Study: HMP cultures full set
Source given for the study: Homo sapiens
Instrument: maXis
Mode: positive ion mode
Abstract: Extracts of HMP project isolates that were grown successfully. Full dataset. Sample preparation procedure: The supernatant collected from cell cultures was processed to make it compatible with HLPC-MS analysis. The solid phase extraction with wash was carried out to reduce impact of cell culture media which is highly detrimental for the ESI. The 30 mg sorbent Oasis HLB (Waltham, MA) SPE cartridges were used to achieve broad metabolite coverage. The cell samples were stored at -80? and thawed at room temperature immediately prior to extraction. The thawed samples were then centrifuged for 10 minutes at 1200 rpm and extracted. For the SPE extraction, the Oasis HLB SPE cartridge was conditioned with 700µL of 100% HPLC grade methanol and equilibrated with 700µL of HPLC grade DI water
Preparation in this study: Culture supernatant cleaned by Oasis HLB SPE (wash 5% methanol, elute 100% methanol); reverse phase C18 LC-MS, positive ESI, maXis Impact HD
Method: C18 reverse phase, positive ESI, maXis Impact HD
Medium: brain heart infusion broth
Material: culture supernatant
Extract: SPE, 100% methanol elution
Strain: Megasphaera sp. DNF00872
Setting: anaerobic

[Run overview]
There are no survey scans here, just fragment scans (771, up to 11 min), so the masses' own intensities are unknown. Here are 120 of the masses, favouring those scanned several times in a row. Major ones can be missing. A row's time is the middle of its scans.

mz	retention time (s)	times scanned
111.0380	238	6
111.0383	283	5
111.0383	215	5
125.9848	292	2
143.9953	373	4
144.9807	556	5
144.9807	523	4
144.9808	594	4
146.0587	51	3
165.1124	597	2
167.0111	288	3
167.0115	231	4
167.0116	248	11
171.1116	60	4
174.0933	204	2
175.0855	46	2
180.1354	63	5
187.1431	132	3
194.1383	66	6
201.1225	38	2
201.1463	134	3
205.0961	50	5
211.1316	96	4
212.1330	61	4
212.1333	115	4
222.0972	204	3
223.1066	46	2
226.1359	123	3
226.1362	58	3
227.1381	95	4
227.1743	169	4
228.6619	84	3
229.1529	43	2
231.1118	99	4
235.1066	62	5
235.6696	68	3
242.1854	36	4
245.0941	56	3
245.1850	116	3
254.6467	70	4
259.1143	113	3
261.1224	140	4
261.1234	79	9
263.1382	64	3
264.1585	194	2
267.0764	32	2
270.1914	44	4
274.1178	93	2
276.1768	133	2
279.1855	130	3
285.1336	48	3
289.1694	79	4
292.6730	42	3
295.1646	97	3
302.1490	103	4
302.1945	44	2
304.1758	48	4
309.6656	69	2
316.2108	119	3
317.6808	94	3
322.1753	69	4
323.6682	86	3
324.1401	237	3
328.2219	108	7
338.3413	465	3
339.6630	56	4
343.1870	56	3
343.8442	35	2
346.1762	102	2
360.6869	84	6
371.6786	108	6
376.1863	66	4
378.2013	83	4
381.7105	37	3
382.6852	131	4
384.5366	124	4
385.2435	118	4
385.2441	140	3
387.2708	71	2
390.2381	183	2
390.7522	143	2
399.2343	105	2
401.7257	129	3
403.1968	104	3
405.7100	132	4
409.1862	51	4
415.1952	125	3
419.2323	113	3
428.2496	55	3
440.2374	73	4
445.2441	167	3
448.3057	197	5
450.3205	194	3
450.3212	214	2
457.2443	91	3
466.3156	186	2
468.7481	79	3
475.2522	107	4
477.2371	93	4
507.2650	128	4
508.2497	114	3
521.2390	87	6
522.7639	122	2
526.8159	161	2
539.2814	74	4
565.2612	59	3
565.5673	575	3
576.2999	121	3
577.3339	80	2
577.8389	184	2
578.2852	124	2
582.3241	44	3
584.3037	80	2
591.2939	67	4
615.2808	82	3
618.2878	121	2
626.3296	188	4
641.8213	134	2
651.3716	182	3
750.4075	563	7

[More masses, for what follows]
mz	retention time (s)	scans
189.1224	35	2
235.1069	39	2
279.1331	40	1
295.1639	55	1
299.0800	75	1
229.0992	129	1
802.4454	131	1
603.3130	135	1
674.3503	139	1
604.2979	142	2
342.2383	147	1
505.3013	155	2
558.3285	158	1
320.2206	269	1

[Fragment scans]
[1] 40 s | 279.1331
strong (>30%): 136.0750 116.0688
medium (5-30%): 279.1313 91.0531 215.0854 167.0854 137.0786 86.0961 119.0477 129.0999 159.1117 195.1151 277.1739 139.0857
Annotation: Tentatively tyrosyl-proline, NC(Cc1ccc(O)cc1)C(=O)N1CCCC1C(=O)O or a related isomer (C14H18N2O4, [M+H]+). (p = 0.65). Likely class: Carboxylic acids and derivatives.
Fragment ions: m/z 279.1313 C14H19N2O4+ (precursor); m/z 167.0854 C13H11+; m/z 159.1117 C7H15N2O2+; m/z 139.0857 C7H11N2O+; m/z 136.0750 C8H10NO+; m/z 119.0477 C8H7O+; m/z 116.0688 C5H10NO2+; m/z 91.0531 C7H7+; m/z 86.0961 C5H12N+
Candidates for C14H18N2O4 [M+H]+, with the chance of each: tyrosyl-proline, NC(Cc1ccc(O)cc1)C(=O)N1CCCC1C(=O)O, p=0.32; not listed, p=0.68

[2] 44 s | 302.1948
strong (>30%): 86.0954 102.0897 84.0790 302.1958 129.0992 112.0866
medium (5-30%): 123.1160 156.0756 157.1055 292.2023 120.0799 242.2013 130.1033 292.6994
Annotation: Tentatively CC1(C)CC(OC(=O)CCC(=O)O)CC(C)(C)N1CCO (C15H27NO5, [M+H]+). A better scan would help confirm this. (p = 0.53).
Fragment ions: m/z 302.1958 C15H28NO5+ (precursor); m/z 123.1160 C9H15+; m/z 102.0897 C5H12NO+; m/z 86.0954 C5H12N+; m/z 84.0790 C5H10N+
Candidates for C15H27NO5 [M+H]+, with the chance of each: CC1(C)CC(OC(=O)CCC(=O)O)CC(C)(C)N1CCO, p=0.53; CC1(C)CC(O)CC(C)(C)N1CCOC(=O)CCC(=O)O, p=0.04; CCON1C(C)(C)CC(OC(=O)CCC(=O)O)CC1(C)C, p=0.03; CC(O)N1C(C)(C)CC(OC(=O)CCC(=O)O)CC1(C)C, p=0.03; not listed, p=0.37

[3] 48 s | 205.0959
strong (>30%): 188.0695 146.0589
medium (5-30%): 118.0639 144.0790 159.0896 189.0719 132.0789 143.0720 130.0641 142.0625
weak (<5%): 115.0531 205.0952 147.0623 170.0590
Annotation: Level 2: Tryptophan | C11H12N2O2 | [M+H]+ | NC(Cc1c[nH]c2ccccc12)C(=O)O The spectrum does not separate it from O=C(O)CNCc1c[nH]c2ccccc12. (Indoles and derivatives).
Fragment ions: m/z 205.0952 C11H13N2O2+ (precursor); m/z 188.0695 C11H10NO2+ (loss of NH3); m/z 170.0590 C11H8NO+ (loss of H2O + NH3); m/z 159.0896 C10H11N2+ (loss of CH2O2); m/z 146.0589 C9H8NO+ (loss of C2H5NO); m/z 144.0790 C10H10N+ (loss of CH3NO2); m/z 132.0789 C9H10N+ (loss of C2H3NO2); m/z 130.0641 C9H8N+ (loss of C2H5NO2); m/z 118.0639 C8H8N+ (loss of C3H5NO2); m/z 115.0531 C9H7+ (loss of C2H6N2O2)

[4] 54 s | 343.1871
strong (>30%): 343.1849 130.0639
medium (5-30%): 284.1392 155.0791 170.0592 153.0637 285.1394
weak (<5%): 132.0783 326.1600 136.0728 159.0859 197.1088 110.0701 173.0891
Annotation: Tentatively NC(N)=NCCCC1NC(=O)C(Cc2c[nH]c3ccccc23)NC1=O or a related isomer (C17H22N6O2, [M+H]+). (p = 0.58). Likely class: Indoles and derivatives.
Fragment ions: m/z 343.1849 C17H23N6O2+ (precursor); m/z 326.1600 C17H20N5O2+ (loss of NH3); m/z 284.1392 C16H18N3O2+ (loss of CH5N3); m/z 170.0592 C11H8NO+; m/z 159.0859 C5H11N4O2+; m/z 153.0637 C7H9N2O2+; m/z 130.0639 C9H8N+; m/z 110.0701 C5H8N3+

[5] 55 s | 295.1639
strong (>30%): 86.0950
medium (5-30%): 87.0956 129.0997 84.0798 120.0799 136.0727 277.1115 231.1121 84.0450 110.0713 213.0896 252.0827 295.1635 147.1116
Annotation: Tentatively H-Leu-Tyr-OH, CC(C)CC(N)C(=O)NC(Cc1ccc(O)cc1)C(=O)O or a related isomer (C15H22N2O4, [M+H]+). (p = 0.58). Likely class: Carboxylic acids and derivatives.
Fragment ions: m/z 295.1635 C15H23N2O4+ (precursor); m/z 231.1121 C13H15N2O2+; m/z 213.0896 C14H13O2+; m/z 147.1116 C6H15N2O2+; m/z 86.0950 C5H12N+; m/z 84.0798 C5H10N+
Candidates for C15H22N2O4 [M+H]+, with the chance of each: H-Leu-Tyr-OH, CC(C)CC(N)C(=O)NC(Cc1ccc(O)cc1)C(=O)O, p=0.19; Ile-Tyr, CCC(C)C(N)C(=O)NC(Cc1ccc(O)cc1)C(=O)O, p=0.04; not listed, p=0.77

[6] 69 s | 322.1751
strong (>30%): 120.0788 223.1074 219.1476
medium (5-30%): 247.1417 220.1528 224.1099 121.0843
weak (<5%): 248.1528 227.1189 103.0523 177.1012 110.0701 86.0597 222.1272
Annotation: [M+H]+ of C16H23N3O4; probably Val-Phe-Gly, CC(C)C(N)C(=O)NC(Cc1ccccc1)C(=O)NCC(=O)O or a near isomer. (p = 0.77). Likely class: Polypeptides.
Fragment ions: m/z 247.1417 C14H19N2O2+ (loss of C2H5NO2); m/z 223.1074 C11H15N2O3+ (loss of C5H9NO); m/z 219.1476 C13H19N2O+

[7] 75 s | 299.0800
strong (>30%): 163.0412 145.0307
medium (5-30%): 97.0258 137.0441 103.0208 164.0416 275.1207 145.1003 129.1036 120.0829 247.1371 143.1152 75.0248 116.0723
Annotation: Tentatively 5'-Methylthioinosine, CSCC1OC(n2cnc3c(=O)[nH]cnc32)C(O)C1O (C11H14N4O4S, [M+H]+). (p = 0.57). Likely class: 5'-deoxyribonucleosides.
Fragment ions: m/z 163.0412 C6H11O3S+; m/z 145.0307 C6H9O2S+; m/z 137.0441 C5H5N4O+; m/z 103.0208 C4H7OS+; m/z 97.0258 C3H3N3O+•; m/z 75.0248 C3H7S+
Candidates for C11H14N4O4S [M+H]+, with the chance of each: 5'-Methylthioinosine, CSCC1OC(n2cnc3c(=O)[nH]cnc32)C(O)C1O, p=0.57; CSC1OC(Cn2cnc3c(=O)[nH]cnc32)C(O)C1O, p=0.14; not listed, p=0.29

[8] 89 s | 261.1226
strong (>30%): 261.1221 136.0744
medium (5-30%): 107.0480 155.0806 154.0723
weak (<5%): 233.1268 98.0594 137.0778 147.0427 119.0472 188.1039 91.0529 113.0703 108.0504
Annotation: Formula C14H16N2O3, ion [M+H]+. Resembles cyclo(tyrosyl-prolyl) (c1cc(O)ccc1CC1N=C(O)C2CCCN2C1=O) but not peak for peak; possibly an isomer. Class: Organic acids and derivatives > Carboxylic acids and derivatives.
Fragment ions: m/z 261.1221 C14H17N2O3+ (precursor); m/z 233.1268 C13H17N2O2+ (loss of CO); m/z 155.0806 C7H11N2O2+; m/z 154.0723 C7H10N2O2+•; m/z 147.0427 C9H7O2+; m/z 136.0744 C8H10NO+; m/z 119.0472 C8H7O+; m/z 113.0703 C5H9N2O+; m/z 107.0480 C7H7O+; m/z 98.0594 C5H8NO+; m/z 91.0529 C7H7+

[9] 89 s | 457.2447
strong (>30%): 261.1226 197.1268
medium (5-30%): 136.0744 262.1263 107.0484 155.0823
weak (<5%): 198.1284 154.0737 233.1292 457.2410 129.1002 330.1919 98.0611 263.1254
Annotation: Tentatively Mabetailiamide, CC(C)C1NC(=O)C2CCCN2C(=O)C(Cc2ccc(O)cc2)NC(=O)C2CCCN2C1=O or a related isomer (C24H32N4O5, [M+H]+). (p = 0.60). Likely class: Carboxylic acids and derivatives.
Fragment ions: m/z 457.2410 C24H33N4O5+ (precursor); m/z 261.1226 C14H17N2O3+; m/z 197.1268 C10H17N2O2+; m/z 136.0744 C8H10NO+; m/z 107.0484 C7H7O+

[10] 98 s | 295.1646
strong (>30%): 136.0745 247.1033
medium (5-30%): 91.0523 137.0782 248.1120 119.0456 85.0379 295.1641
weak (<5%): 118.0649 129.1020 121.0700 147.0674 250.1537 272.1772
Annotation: [M+H]+ of C15H22N2O4; probably H-Tyr-Leu-OH, CC(C)CC(NC(=O)C(N)Cc1ccc(O)cc1)C(=O)O or a near isomer. (p = 0.83). Likely class: Carboxylic acids and derivatives.
Fragment ions: m/z 295.1641 C15H23N2O4+ (precursor); m/z 136.0745 C8H10NO+; m/z 129.1020 C6H13N2O+; m/z 118.0649 C8H8N+; m/z 91.0523 C7H7+; m/z 85.0379 C3H5N2O+

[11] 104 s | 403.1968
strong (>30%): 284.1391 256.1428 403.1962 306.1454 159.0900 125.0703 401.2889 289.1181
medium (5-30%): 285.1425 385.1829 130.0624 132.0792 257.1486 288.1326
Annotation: Tentatively CC(O)C(NC(=O)C(Cc1c[nH]c2ccccc12)NC(=O)C1CCCN1)C(=O)O or a related isomer (C20H26N4O5, [M+H]+). (p = 0.66). Likely class: Carboxylic acids and derivatives.
Fragment ions: m/z 403.1962 C20H27N4O5+ (precursor); m/z 385.1829 C20H25N4O4+ (loss of H2O); m/z 288.1326 C15H18N3O3+; m/z 256.1428 C15H18N3O+; m/z 159.0900 C10H11N2+; m/z 132.0792 C9H10N+; m/z 125.0703 C6H9N2O+

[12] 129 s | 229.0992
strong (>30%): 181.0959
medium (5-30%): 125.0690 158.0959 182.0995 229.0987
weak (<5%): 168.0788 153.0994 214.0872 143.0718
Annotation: Tentatively cyclo(methionylpropyl), CSCCC1NC(=O)C2CCCN2C1=O or a related isomer (C10H16N2O2S, [M+H]+). (p = 0.64). Likely class: Carboxylic acids and derivatives.
Fragment ions: m/z 229.0987 C10H17N2O2S+ (precursor); m/z 181.0959 C9H13N2O2+ (loss of CH4S); m/z 125.0690 C6H9N2O+

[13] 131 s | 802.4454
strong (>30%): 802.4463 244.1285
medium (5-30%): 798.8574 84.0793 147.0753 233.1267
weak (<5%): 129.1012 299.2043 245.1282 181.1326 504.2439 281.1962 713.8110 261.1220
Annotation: Tentatively CC(NC(=O)C(N)CCCCN)C(=O)NC(C(=O)N1CCCC1C(=O)NC(Cc1ccc(O)cc1)C(=O)N1CCCC1C(=O)NC(CCC(N)=O)C(=O)O)C(C)C or a related isomer (C38H59N9O10, [M+H]+). (p = 0.53).
Fragment ions: m/z 802.4463 C38H60N9O10+ (precursor); m/z 299.2043 C14H27N4O3+; m/z 261.1220 C14H17N2O3+; m/z 233.1267 C13H17N2O2+; m/z 181.1326 C10H17N2O+; m/z 147.0753 C5H11N2O3+; m/z 129.1012 C6H13N2O+; m/z 84.0793 C5H10N+

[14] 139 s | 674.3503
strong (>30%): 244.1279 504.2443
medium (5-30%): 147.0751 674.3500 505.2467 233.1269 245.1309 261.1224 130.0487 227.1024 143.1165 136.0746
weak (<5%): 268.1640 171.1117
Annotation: Tentatively CC(N)C(=O)NC(C(=O)N1CCCC1C(=O)NC(Cc1ccc(O)cc1)C(=O)N1CCCC1C(=O)NC(CCC(N)=O)C(=O)O)C(C)C or a related isomer (C32H47N7O9, [M+H]+). (p = 0.51).
Fragment ions: m/z 674.3500 C32H48N7O9+ (precursor); m/z 268.1640 C13H22N3O3+; m/z 261.1224 C14H17N2O3+; m/z 233.1269 C13H17N2O2+; m/z 147.0751 C5H11N2O3+; m/z 143.1165 C7H15N2O+; m/z 136.0746 C8H10NO+; m/z 130.0487 C5H8NO3+

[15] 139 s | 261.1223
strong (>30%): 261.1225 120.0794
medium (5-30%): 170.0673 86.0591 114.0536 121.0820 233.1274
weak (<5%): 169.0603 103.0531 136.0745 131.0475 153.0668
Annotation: Tentative: cyclo(Phe-4-Hyp) (C14H16N2O3, [M+H]+), O=C1NC(Cc2ccccc2)C(=O)N2CC(O)CC12, or a close isomer. (Organic acids and derivatives / Carboxylic acids and derivatives).
Fragment ions: m/z 261.1225 C14H17N2O3+ (precursor); m/z 233.1274 C13H17N2O2+ (loss of CO); m/z 170.0673 C7H10N2O3+•; m/z 131.0475 C9H7O+; m/z 114.0536 C5H8NO2+; m/z 103.0531 C8H7+

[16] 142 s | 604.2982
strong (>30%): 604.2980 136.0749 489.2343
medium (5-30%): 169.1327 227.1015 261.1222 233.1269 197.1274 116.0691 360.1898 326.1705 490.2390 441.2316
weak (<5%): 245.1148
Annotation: [M+H]+ of C29H41N5O9; probably beta-casochemotide-1, CC(C)C(NC(=O)C1CCCN1C(=O)C(N)Cc1ccc(O)cc1)C(=O)NC(CCC(=O)O)C(=O)N1CCCC1C(=O)O or a near isomer. (p = 0.77). Likely class: Polypeptides.
Fragment ions: m/z 604.2980 C29H42N5O9+ (precursor); m/z 360.1898 C19H26N3O4+; m/z 261.1222 C14H17N2O3+; m/z 245.1148 C15H17O3+; m/z 233.1269 C13H17N2O2+; m/z 227.1015 C10H15N2O4+; m/z 197.1274 C10H17N2O2+; m/z 169.1327 C9H17N2O+; m/z 136.0749 C8H10NO+; m/z 116.0691 C5H10NO2+

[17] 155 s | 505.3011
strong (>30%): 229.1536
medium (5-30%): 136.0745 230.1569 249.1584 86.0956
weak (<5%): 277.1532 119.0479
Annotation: Tentatively CCC(C)C(NC(=O)C1CCCN1C(=O)C(NC(=O)C(N)Cc1ccc(O)cc1)C(C)CC)C(=O)O or a related isomer (C26H40N4O6, [M+H]+). (p = 0.53). Likely class: Polypeptides.
Fragment ions: m/z 277.1532 C15H21N2O3+; m/z 249.1584 C14H21N2O2+; m/z 229.1536 C11H21N2O3+; m/z 136.0745 C8H10NO+; m/z 86.0956 C5H12N+
Candidates for C26H40N4O6 [M+H]+, with the chance of each: CCC(C)C(NC(=O)C1CCCN1C(=O)C(NC(=O)C(N)Cc1ccc(O)cc1)C(C)CC)C(=O)O, p=0.38; CCC(C)C(NC(=O)C1CCCN1C(=O)C(CC(C)C)NC(=O)C(N)Cc1ccc(O)cc1)C(=O)O (in silico), p=0.03; CCC(C)C(NC(=O)C(N)Cc1ccc(O)cc1)C(=O)N1CCCC1C(=O)NC(CC(C)C)C(=O)O (in silico), p=0.03; not listed, p=0.56

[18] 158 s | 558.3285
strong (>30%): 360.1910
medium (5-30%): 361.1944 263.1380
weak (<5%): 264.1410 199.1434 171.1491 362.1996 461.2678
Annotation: [M+H]+ of C29H43N5O6; probably CC(C)C(N)C(=O)NC(C(=O)N1CCCC1C(=O)N1CCCC1C(=O)NC(Cc1ccccc1)C(=O)O)C(C)C or a near isomer. (p = 0.78). Likely class: Polypeptides.
Fragment ions: m/z 360.1910 C19H26N3O4+; m/z 263.1380 C14H19N2O3+

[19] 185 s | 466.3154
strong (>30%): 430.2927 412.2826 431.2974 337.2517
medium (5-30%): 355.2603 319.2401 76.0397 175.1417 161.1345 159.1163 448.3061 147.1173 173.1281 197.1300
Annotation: Tentatively glycohyocholic acid, CC(CCC(=O)NCC(=O)O)C1CCC2C3C(O)C(O)C4CC(O)CCC4(C)C3CCC12C or a related isomer (C26H43NO6, [M+H]+). (p = 0.56). Likely class: Steroids and steroid derivatives.
Fragment ions: m/z 430.2927 C26H40NO4+ (loss of 2 H2O); m/z 412.2826 C26H38NO3+ (loss of 3 H2O); m/z 355.2603 C24H35O2+; m/z 337.2517 C24H33O+; m/z 319.2401 C24H31+; m/z 197.1300 C15H17+; m/z 159.1163 C12H15+; m/z 76.0397 C2H6NO2+

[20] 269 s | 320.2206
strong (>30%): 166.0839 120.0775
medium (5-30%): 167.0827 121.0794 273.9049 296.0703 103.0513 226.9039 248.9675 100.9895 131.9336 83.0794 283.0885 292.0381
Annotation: Tentatively Phe-C10:0, CCCCCCCCCC(=O)NC(Cc1ccccc1)C(=O)O (C19H29NO3, [M+H]+). (p = 0.52). Likely class: Carboxylic acids and derivatives.
Fragment ions: m/z 166.0839 C9H12NO2+
Candidates for C19H29NO3 [M+H]+, with the chance of each: Phe-C10:0, CCCCCCCCCC(=O)NC(Cc1ccccc1)C(=O)O, p=0.52; 2-(3,7-dimethyloctanoylamino)-3-phenylpropanoic acid, CC(C)CCCC(C)CC(=O)NC(Cc1ccccc1)C(=O)O, p=0.05; not listed, p=0.43

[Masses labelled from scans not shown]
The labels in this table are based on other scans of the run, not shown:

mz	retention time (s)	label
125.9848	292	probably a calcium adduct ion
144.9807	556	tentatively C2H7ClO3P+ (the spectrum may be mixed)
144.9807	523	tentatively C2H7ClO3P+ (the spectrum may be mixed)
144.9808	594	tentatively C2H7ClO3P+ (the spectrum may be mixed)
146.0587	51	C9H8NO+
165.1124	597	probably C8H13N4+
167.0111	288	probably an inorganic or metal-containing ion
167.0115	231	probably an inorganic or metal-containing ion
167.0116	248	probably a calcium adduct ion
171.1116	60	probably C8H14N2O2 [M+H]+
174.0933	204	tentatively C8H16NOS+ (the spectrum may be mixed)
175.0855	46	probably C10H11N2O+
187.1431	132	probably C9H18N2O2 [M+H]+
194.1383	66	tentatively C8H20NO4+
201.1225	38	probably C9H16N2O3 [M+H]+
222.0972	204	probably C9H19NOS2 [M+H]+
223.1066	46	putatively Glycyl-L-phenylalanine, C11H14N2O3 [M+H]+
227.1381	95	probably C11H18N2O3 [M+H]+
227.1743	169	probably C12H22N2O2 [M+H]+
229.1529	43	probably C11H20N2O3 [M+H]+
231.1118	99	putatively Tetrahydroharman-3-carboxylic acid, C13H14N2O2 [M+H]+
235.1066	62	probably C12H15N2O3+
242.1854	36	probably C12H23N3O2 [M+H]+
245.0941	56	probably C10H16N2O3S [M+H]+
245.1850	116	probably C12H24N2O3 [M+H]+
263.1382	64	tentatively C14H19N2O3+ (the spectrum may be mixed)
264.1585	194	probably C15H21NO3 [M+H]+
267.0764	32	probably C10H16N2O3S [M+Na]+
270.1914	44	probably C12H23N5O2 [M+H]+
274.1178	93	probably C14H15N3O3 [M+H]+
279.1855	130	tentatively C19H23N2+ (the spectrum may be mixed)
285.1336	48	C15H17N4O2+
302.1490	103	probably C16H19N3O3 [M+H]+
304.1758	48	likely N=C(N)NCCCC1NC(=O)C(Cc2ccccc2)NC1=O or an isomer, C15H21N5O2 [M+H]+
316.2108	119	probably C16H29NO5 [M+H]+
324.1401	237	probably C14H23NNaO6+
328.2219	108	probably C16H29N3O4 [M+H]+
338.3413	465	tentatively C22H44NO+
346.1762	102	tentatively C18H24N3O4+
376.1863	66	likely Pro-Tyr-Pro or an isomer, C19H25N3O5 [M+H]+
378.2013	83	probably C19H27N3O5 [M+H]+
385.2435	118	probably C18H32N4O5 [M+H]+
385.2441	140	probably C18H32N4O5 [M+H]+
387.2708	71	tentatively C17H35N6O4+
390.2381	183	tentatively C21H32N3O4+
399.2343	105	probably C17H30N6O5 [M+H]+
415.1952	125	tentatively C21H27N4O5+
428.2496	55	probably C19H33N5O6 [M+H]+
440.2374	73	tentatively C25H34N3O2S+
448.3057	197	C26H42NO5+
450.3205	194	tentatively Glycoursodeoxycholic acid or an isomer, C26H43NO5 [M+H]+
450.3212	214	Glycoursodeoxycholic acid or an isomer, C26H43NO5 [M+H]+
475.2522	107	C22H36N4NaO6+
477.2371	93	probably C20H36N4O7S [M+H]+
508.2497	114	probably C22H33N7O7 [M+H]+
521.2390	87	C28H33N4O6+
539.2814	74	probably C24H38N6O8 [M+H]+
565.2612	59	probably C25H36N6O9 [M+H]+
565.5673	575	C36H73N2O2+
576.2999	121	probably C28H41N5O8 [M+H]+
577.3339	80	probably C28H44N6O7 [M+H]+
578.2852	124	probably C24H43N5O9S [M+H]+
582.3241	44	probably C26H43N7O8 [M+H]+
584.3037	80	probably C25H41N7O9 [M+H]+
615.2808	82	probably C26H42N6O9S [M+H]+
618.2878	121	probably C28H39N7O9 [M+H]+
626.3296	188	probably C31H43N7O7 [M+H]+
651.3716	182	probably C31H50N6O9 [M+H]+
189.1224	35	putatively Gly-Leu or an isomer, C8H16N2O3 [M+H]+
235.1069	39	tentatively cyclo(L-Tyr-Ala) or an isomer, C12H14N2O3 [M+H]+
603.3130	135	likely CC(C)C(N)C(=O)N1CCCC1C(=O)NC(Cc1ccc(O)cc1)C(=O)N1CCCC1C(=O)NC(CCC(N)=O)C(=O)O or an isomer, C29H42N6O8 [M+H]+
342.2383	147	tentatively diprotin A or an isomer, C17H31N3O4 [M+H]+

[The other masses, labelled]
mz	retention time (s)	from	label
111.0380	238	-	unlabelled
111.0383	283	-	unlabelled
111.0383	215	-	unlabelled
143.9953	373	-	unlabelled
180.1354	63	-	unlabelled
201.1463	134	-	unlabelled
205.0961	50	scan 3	putatively Tryptophan or an isomer, C11H12N2O2 [M+H]+
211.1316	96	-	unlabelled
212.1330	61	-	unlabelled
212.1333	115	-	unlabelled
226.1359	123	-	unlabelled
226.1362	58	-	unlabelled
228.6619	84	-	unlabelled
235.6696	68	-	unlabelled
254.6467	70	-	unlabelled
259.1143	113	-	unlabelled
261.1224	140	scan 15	tentatively cyclo(Phe-4-Hyp) or an isomer, C14H16N2O3 [M+H]+
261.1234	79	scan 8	tentatively cyclo(tyrosyl-prolyl) or an isomer, C14H16N2O3 [M+H]+
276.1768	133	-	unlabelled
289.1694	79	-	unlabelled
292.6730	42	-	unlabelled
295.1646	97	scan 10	likely H-Tyr-Leu-OH or an isomer, C15H22N2O4 [M+H]+
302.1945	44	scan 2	tentatively CC1(C)CC(OC(=O)CCC(=O)O)CC(C)(C)N1CCO, C15H27NO5 [M+H]+, usually a lab contaminant
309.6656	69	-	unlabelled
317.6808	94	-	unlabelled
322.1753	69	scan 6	likely Val-Phe-Gly or an isomer, C16H23N3O4 [M+H]+
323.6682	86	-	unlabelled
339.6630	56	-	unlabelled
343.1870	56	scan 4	tentatively NC(N)=NCCCC1NC(=O)C(Cc2c[nH]c3ccccc23)NC1=O or an isomer, C17H22N6O2 [M+H]+
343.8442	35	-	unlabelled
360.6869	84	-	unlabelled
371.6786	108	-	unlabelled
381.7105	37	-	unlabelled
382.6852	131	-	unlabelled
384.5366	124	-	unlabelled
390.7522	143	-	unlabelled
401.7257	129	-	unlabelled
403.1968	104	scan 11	tentatively CC(O)C(NC(=O)C(Cc1c[nH]c2ccccc12)NC(=O)C1CCCN1)C(=O)O or an isomer, C20H26N4O5 [M+H]+
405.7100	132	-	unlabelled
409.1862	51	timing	probably [2M+H]+ of the molecule that gives 205.0961 (putatively Tryptophan or an isomer)
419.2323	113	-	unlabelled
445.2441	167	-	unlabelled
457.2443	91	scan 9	tentatively Mabetailiamide or an isomer, C24H32N4O5 [M+H]+
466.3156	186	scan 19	tentatively glycohyocholic acid or an isomer, C26H43NO6 [M+H]+
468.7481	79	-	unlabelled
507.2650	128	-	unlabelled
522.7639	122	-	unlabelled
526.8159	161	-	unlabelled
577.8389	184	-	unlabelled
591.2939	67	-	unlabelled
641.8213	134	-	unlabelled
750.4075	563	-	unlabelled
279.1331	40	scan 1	tentatively tyrosyl-proline or an isomer, C14H18N2O4 [M+H]+
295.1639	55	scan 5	tentatively H-Leu-Tyr-OH or an isomer, C15H22N2O4 [M+H]+
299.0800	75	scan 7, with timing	tentatively 5'-Methylthioinosine, C11H14N4O4S [M+H]+, though it may just be [M+K]+ of the molecule that gives 261.1234 (tentatively cyclo(tyrosyl-prolyl) or an isomer)
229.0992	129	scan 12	tentatively cyclo(methionylpropyl) or an isomer, C10H16N2O2S [M+H]+
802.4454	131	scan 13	tentatively CC(NC(=O)C(N)CCCCN)C(=O)NC(C(=O)N1CCCC1C(=O)NC(Cc1ccc(O)cc1)C(=O)N1CCCC1C(=O)NC(CCC(N)=O)C(=O)O)C(C)C or an isomer, C38H59N9O10 [M+H]+
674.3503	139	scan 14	tentatively CC(N)C(=O)NC(C(=O)N1CCCC1C(=O)NC(Cc1ccc(O)cc1)C(=O)N1CCCC1C(=O)NC(CCC(N)=O)C(=O)O)C(C)C or an isomer, C32H47N7O9 [M+H]+
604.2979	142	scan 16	likely beta-casochemotide-1 or an isomer, C29H41N5O9 [M+H]+
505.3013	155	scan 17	tentatively CCC(C)C(NC(=O)C1CCCN1C(=O)C(NC(=O)C(N)Cc1ccc(O)cc1)C(C)CC)C(=O)O or an isomer, C26H40N4O6 [M+H]+
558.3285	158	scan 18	likely CC(C)C(N)C(=O)NC(C(=O)N1CCCC1C(=O)N1CCCC1C(=O)NC(Cc1ccccc1)C(=O)O)C(C)C or an isomer, C29H43N5O6 [M+H]+
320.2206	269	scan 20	tentatively Phe-C10:0, C19H29NO3 [M+H]+

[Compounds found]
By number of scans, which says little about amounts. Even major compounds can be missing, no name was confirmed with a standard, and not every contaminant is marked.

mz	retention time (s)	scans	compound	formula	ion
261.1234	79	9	tentatively cyclo(tyrosyl-prolyl) or an isomer	C14H16N2O3	[M+H]+
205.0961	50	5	putatively Tryptophan or an isomer	C11H12N2O2	[M+H]+
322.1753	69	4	likely Val-Phe-Gly or an isomer	C16H23N3O4	[M+H]+
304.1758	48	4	likely N=C(N)NCCCC1NC(=O)C(Cc2ccccc2)NC1=O or an isomer	C15H21N5O2	[M+H]+
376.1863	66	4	likely Pro-Tyr-Pro or an isomer	C19H25N3O5	[M+H]+
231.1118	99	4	putatively Tetrahydroharman-3-carboxylic acid	C13H14N2O2	[M+H]+
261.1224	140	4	tentatively cyclo(Phe-4-Hyp) or an isomer	C14H16N2O3	[M+H]+
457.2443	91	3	tentatively Mabetailiamide or an isomer	C24H32N4O5	[M+H]+
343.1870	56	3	tentatively NC(N)=NCCCC1NC(=O)C(Cc2c[nH]c3ccccc23)NC1=O or an isomer	C17H22N6O2	[M+H]+
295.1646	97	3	likely H-Tyr-Leu-OH or an isomer	C15H22N2O4	[M+H]+
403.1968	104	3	tentatively CC(O)C(NC(=O)C(Cc1c[nH]c2ccccc12)NC(=O)C1CCCN1)C(=O)O or an isomer	C20H26N4O5	[M+H]+
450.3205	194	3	tentatively Glycoursodeoxycholic acid or an isomer	C26H43NO5	[M+H]+
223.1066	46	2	putatively Glycyl-L-phenylalanine	C11H14N2O3	[M+H]+
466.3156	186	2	tentatively glycohyocholic acid or an isomer	C26H43NO6	[M+H]+
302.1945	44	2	tentatively CC1(C)CC(OC(=O)CCC(=O)O)CC(C)(C)N1CCO, usually a lab contaminant	C15H27NO5	[M+H]+
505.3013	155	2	tentatively CCC(C)C(NC(=O)C1CCCN1C(=O)C(NC(=O)C(N)Cc1ccc(O)cc1)C(C)CC)C(=O)O or an isomer	C26H40N4O6	[M+H]+
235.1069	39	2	tentatively cyclo(L-Tyr-Ala) or an isomer	C12H14N2O3	[M+H]+
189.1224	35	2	putatively Gly-Leu or an isomer	C8H16N2O3	[M+H]+
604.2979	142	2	likely beta-casochemotide-1 or an isomer	C29H41N5O9	[M+H]+
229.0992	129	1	tentatively cyclo(methionylpropyl) or an isomer	C10H16N2O2S	[M+H]+
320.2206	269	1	tentatively Phe-C10:0	C19H29NO3	[M+H]+
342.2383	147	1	tentatively diprotin A or an isomer	C17H31N3O4	[M+H]+
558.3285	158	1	likely CC(C)C(N)C(=O)NC(C(=O)N1CCCC1C(=O)N1CCCC1C(=O)NC(Cc1ccccc1)C(=O)O)C(C)C or an isomer	C29H43N5O6	[M+H]+
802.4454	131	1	tentatively CC(NC(=O)C(N)CCCCN)C(=O)NC(C(=O)N1CCCC1C(=O)NC(Cc1ccc(O)cc1)C(=O)N1CCCC1C(=O)NC(CCC(N)=O)C(=O)O)C(C)C or an isomer	C38H59N9O10	[M+H]+
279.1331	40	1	tentatively tyrosyl-proline or an isomer	C14H18N2O4	[M+H]+
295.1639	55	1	tentatively H-Leu-Tyr-OH or an isomer	C15H22N2O4	[M+H]+
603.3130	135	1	likely CC(C)C(N)C(=O)N1CCCC1C(=O)NC(Cc1ccc(O)cc1)C(=O)N1CCCC1C(=O)NC(CCC(N)=O)C(=O)O or an isomer	C29H42N6O8	[M+H]+
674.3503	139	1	tentatively CC(N)C(=O)NC(C(=O)N1CCCC1C(=O)NC(Cc1ccc(O)cc1)C(=O)N1CCCC1C(=O)NC(CCC(N)=O)C(=O)O)C(C)C or an isomer	C32H47N7O9	[M+H]+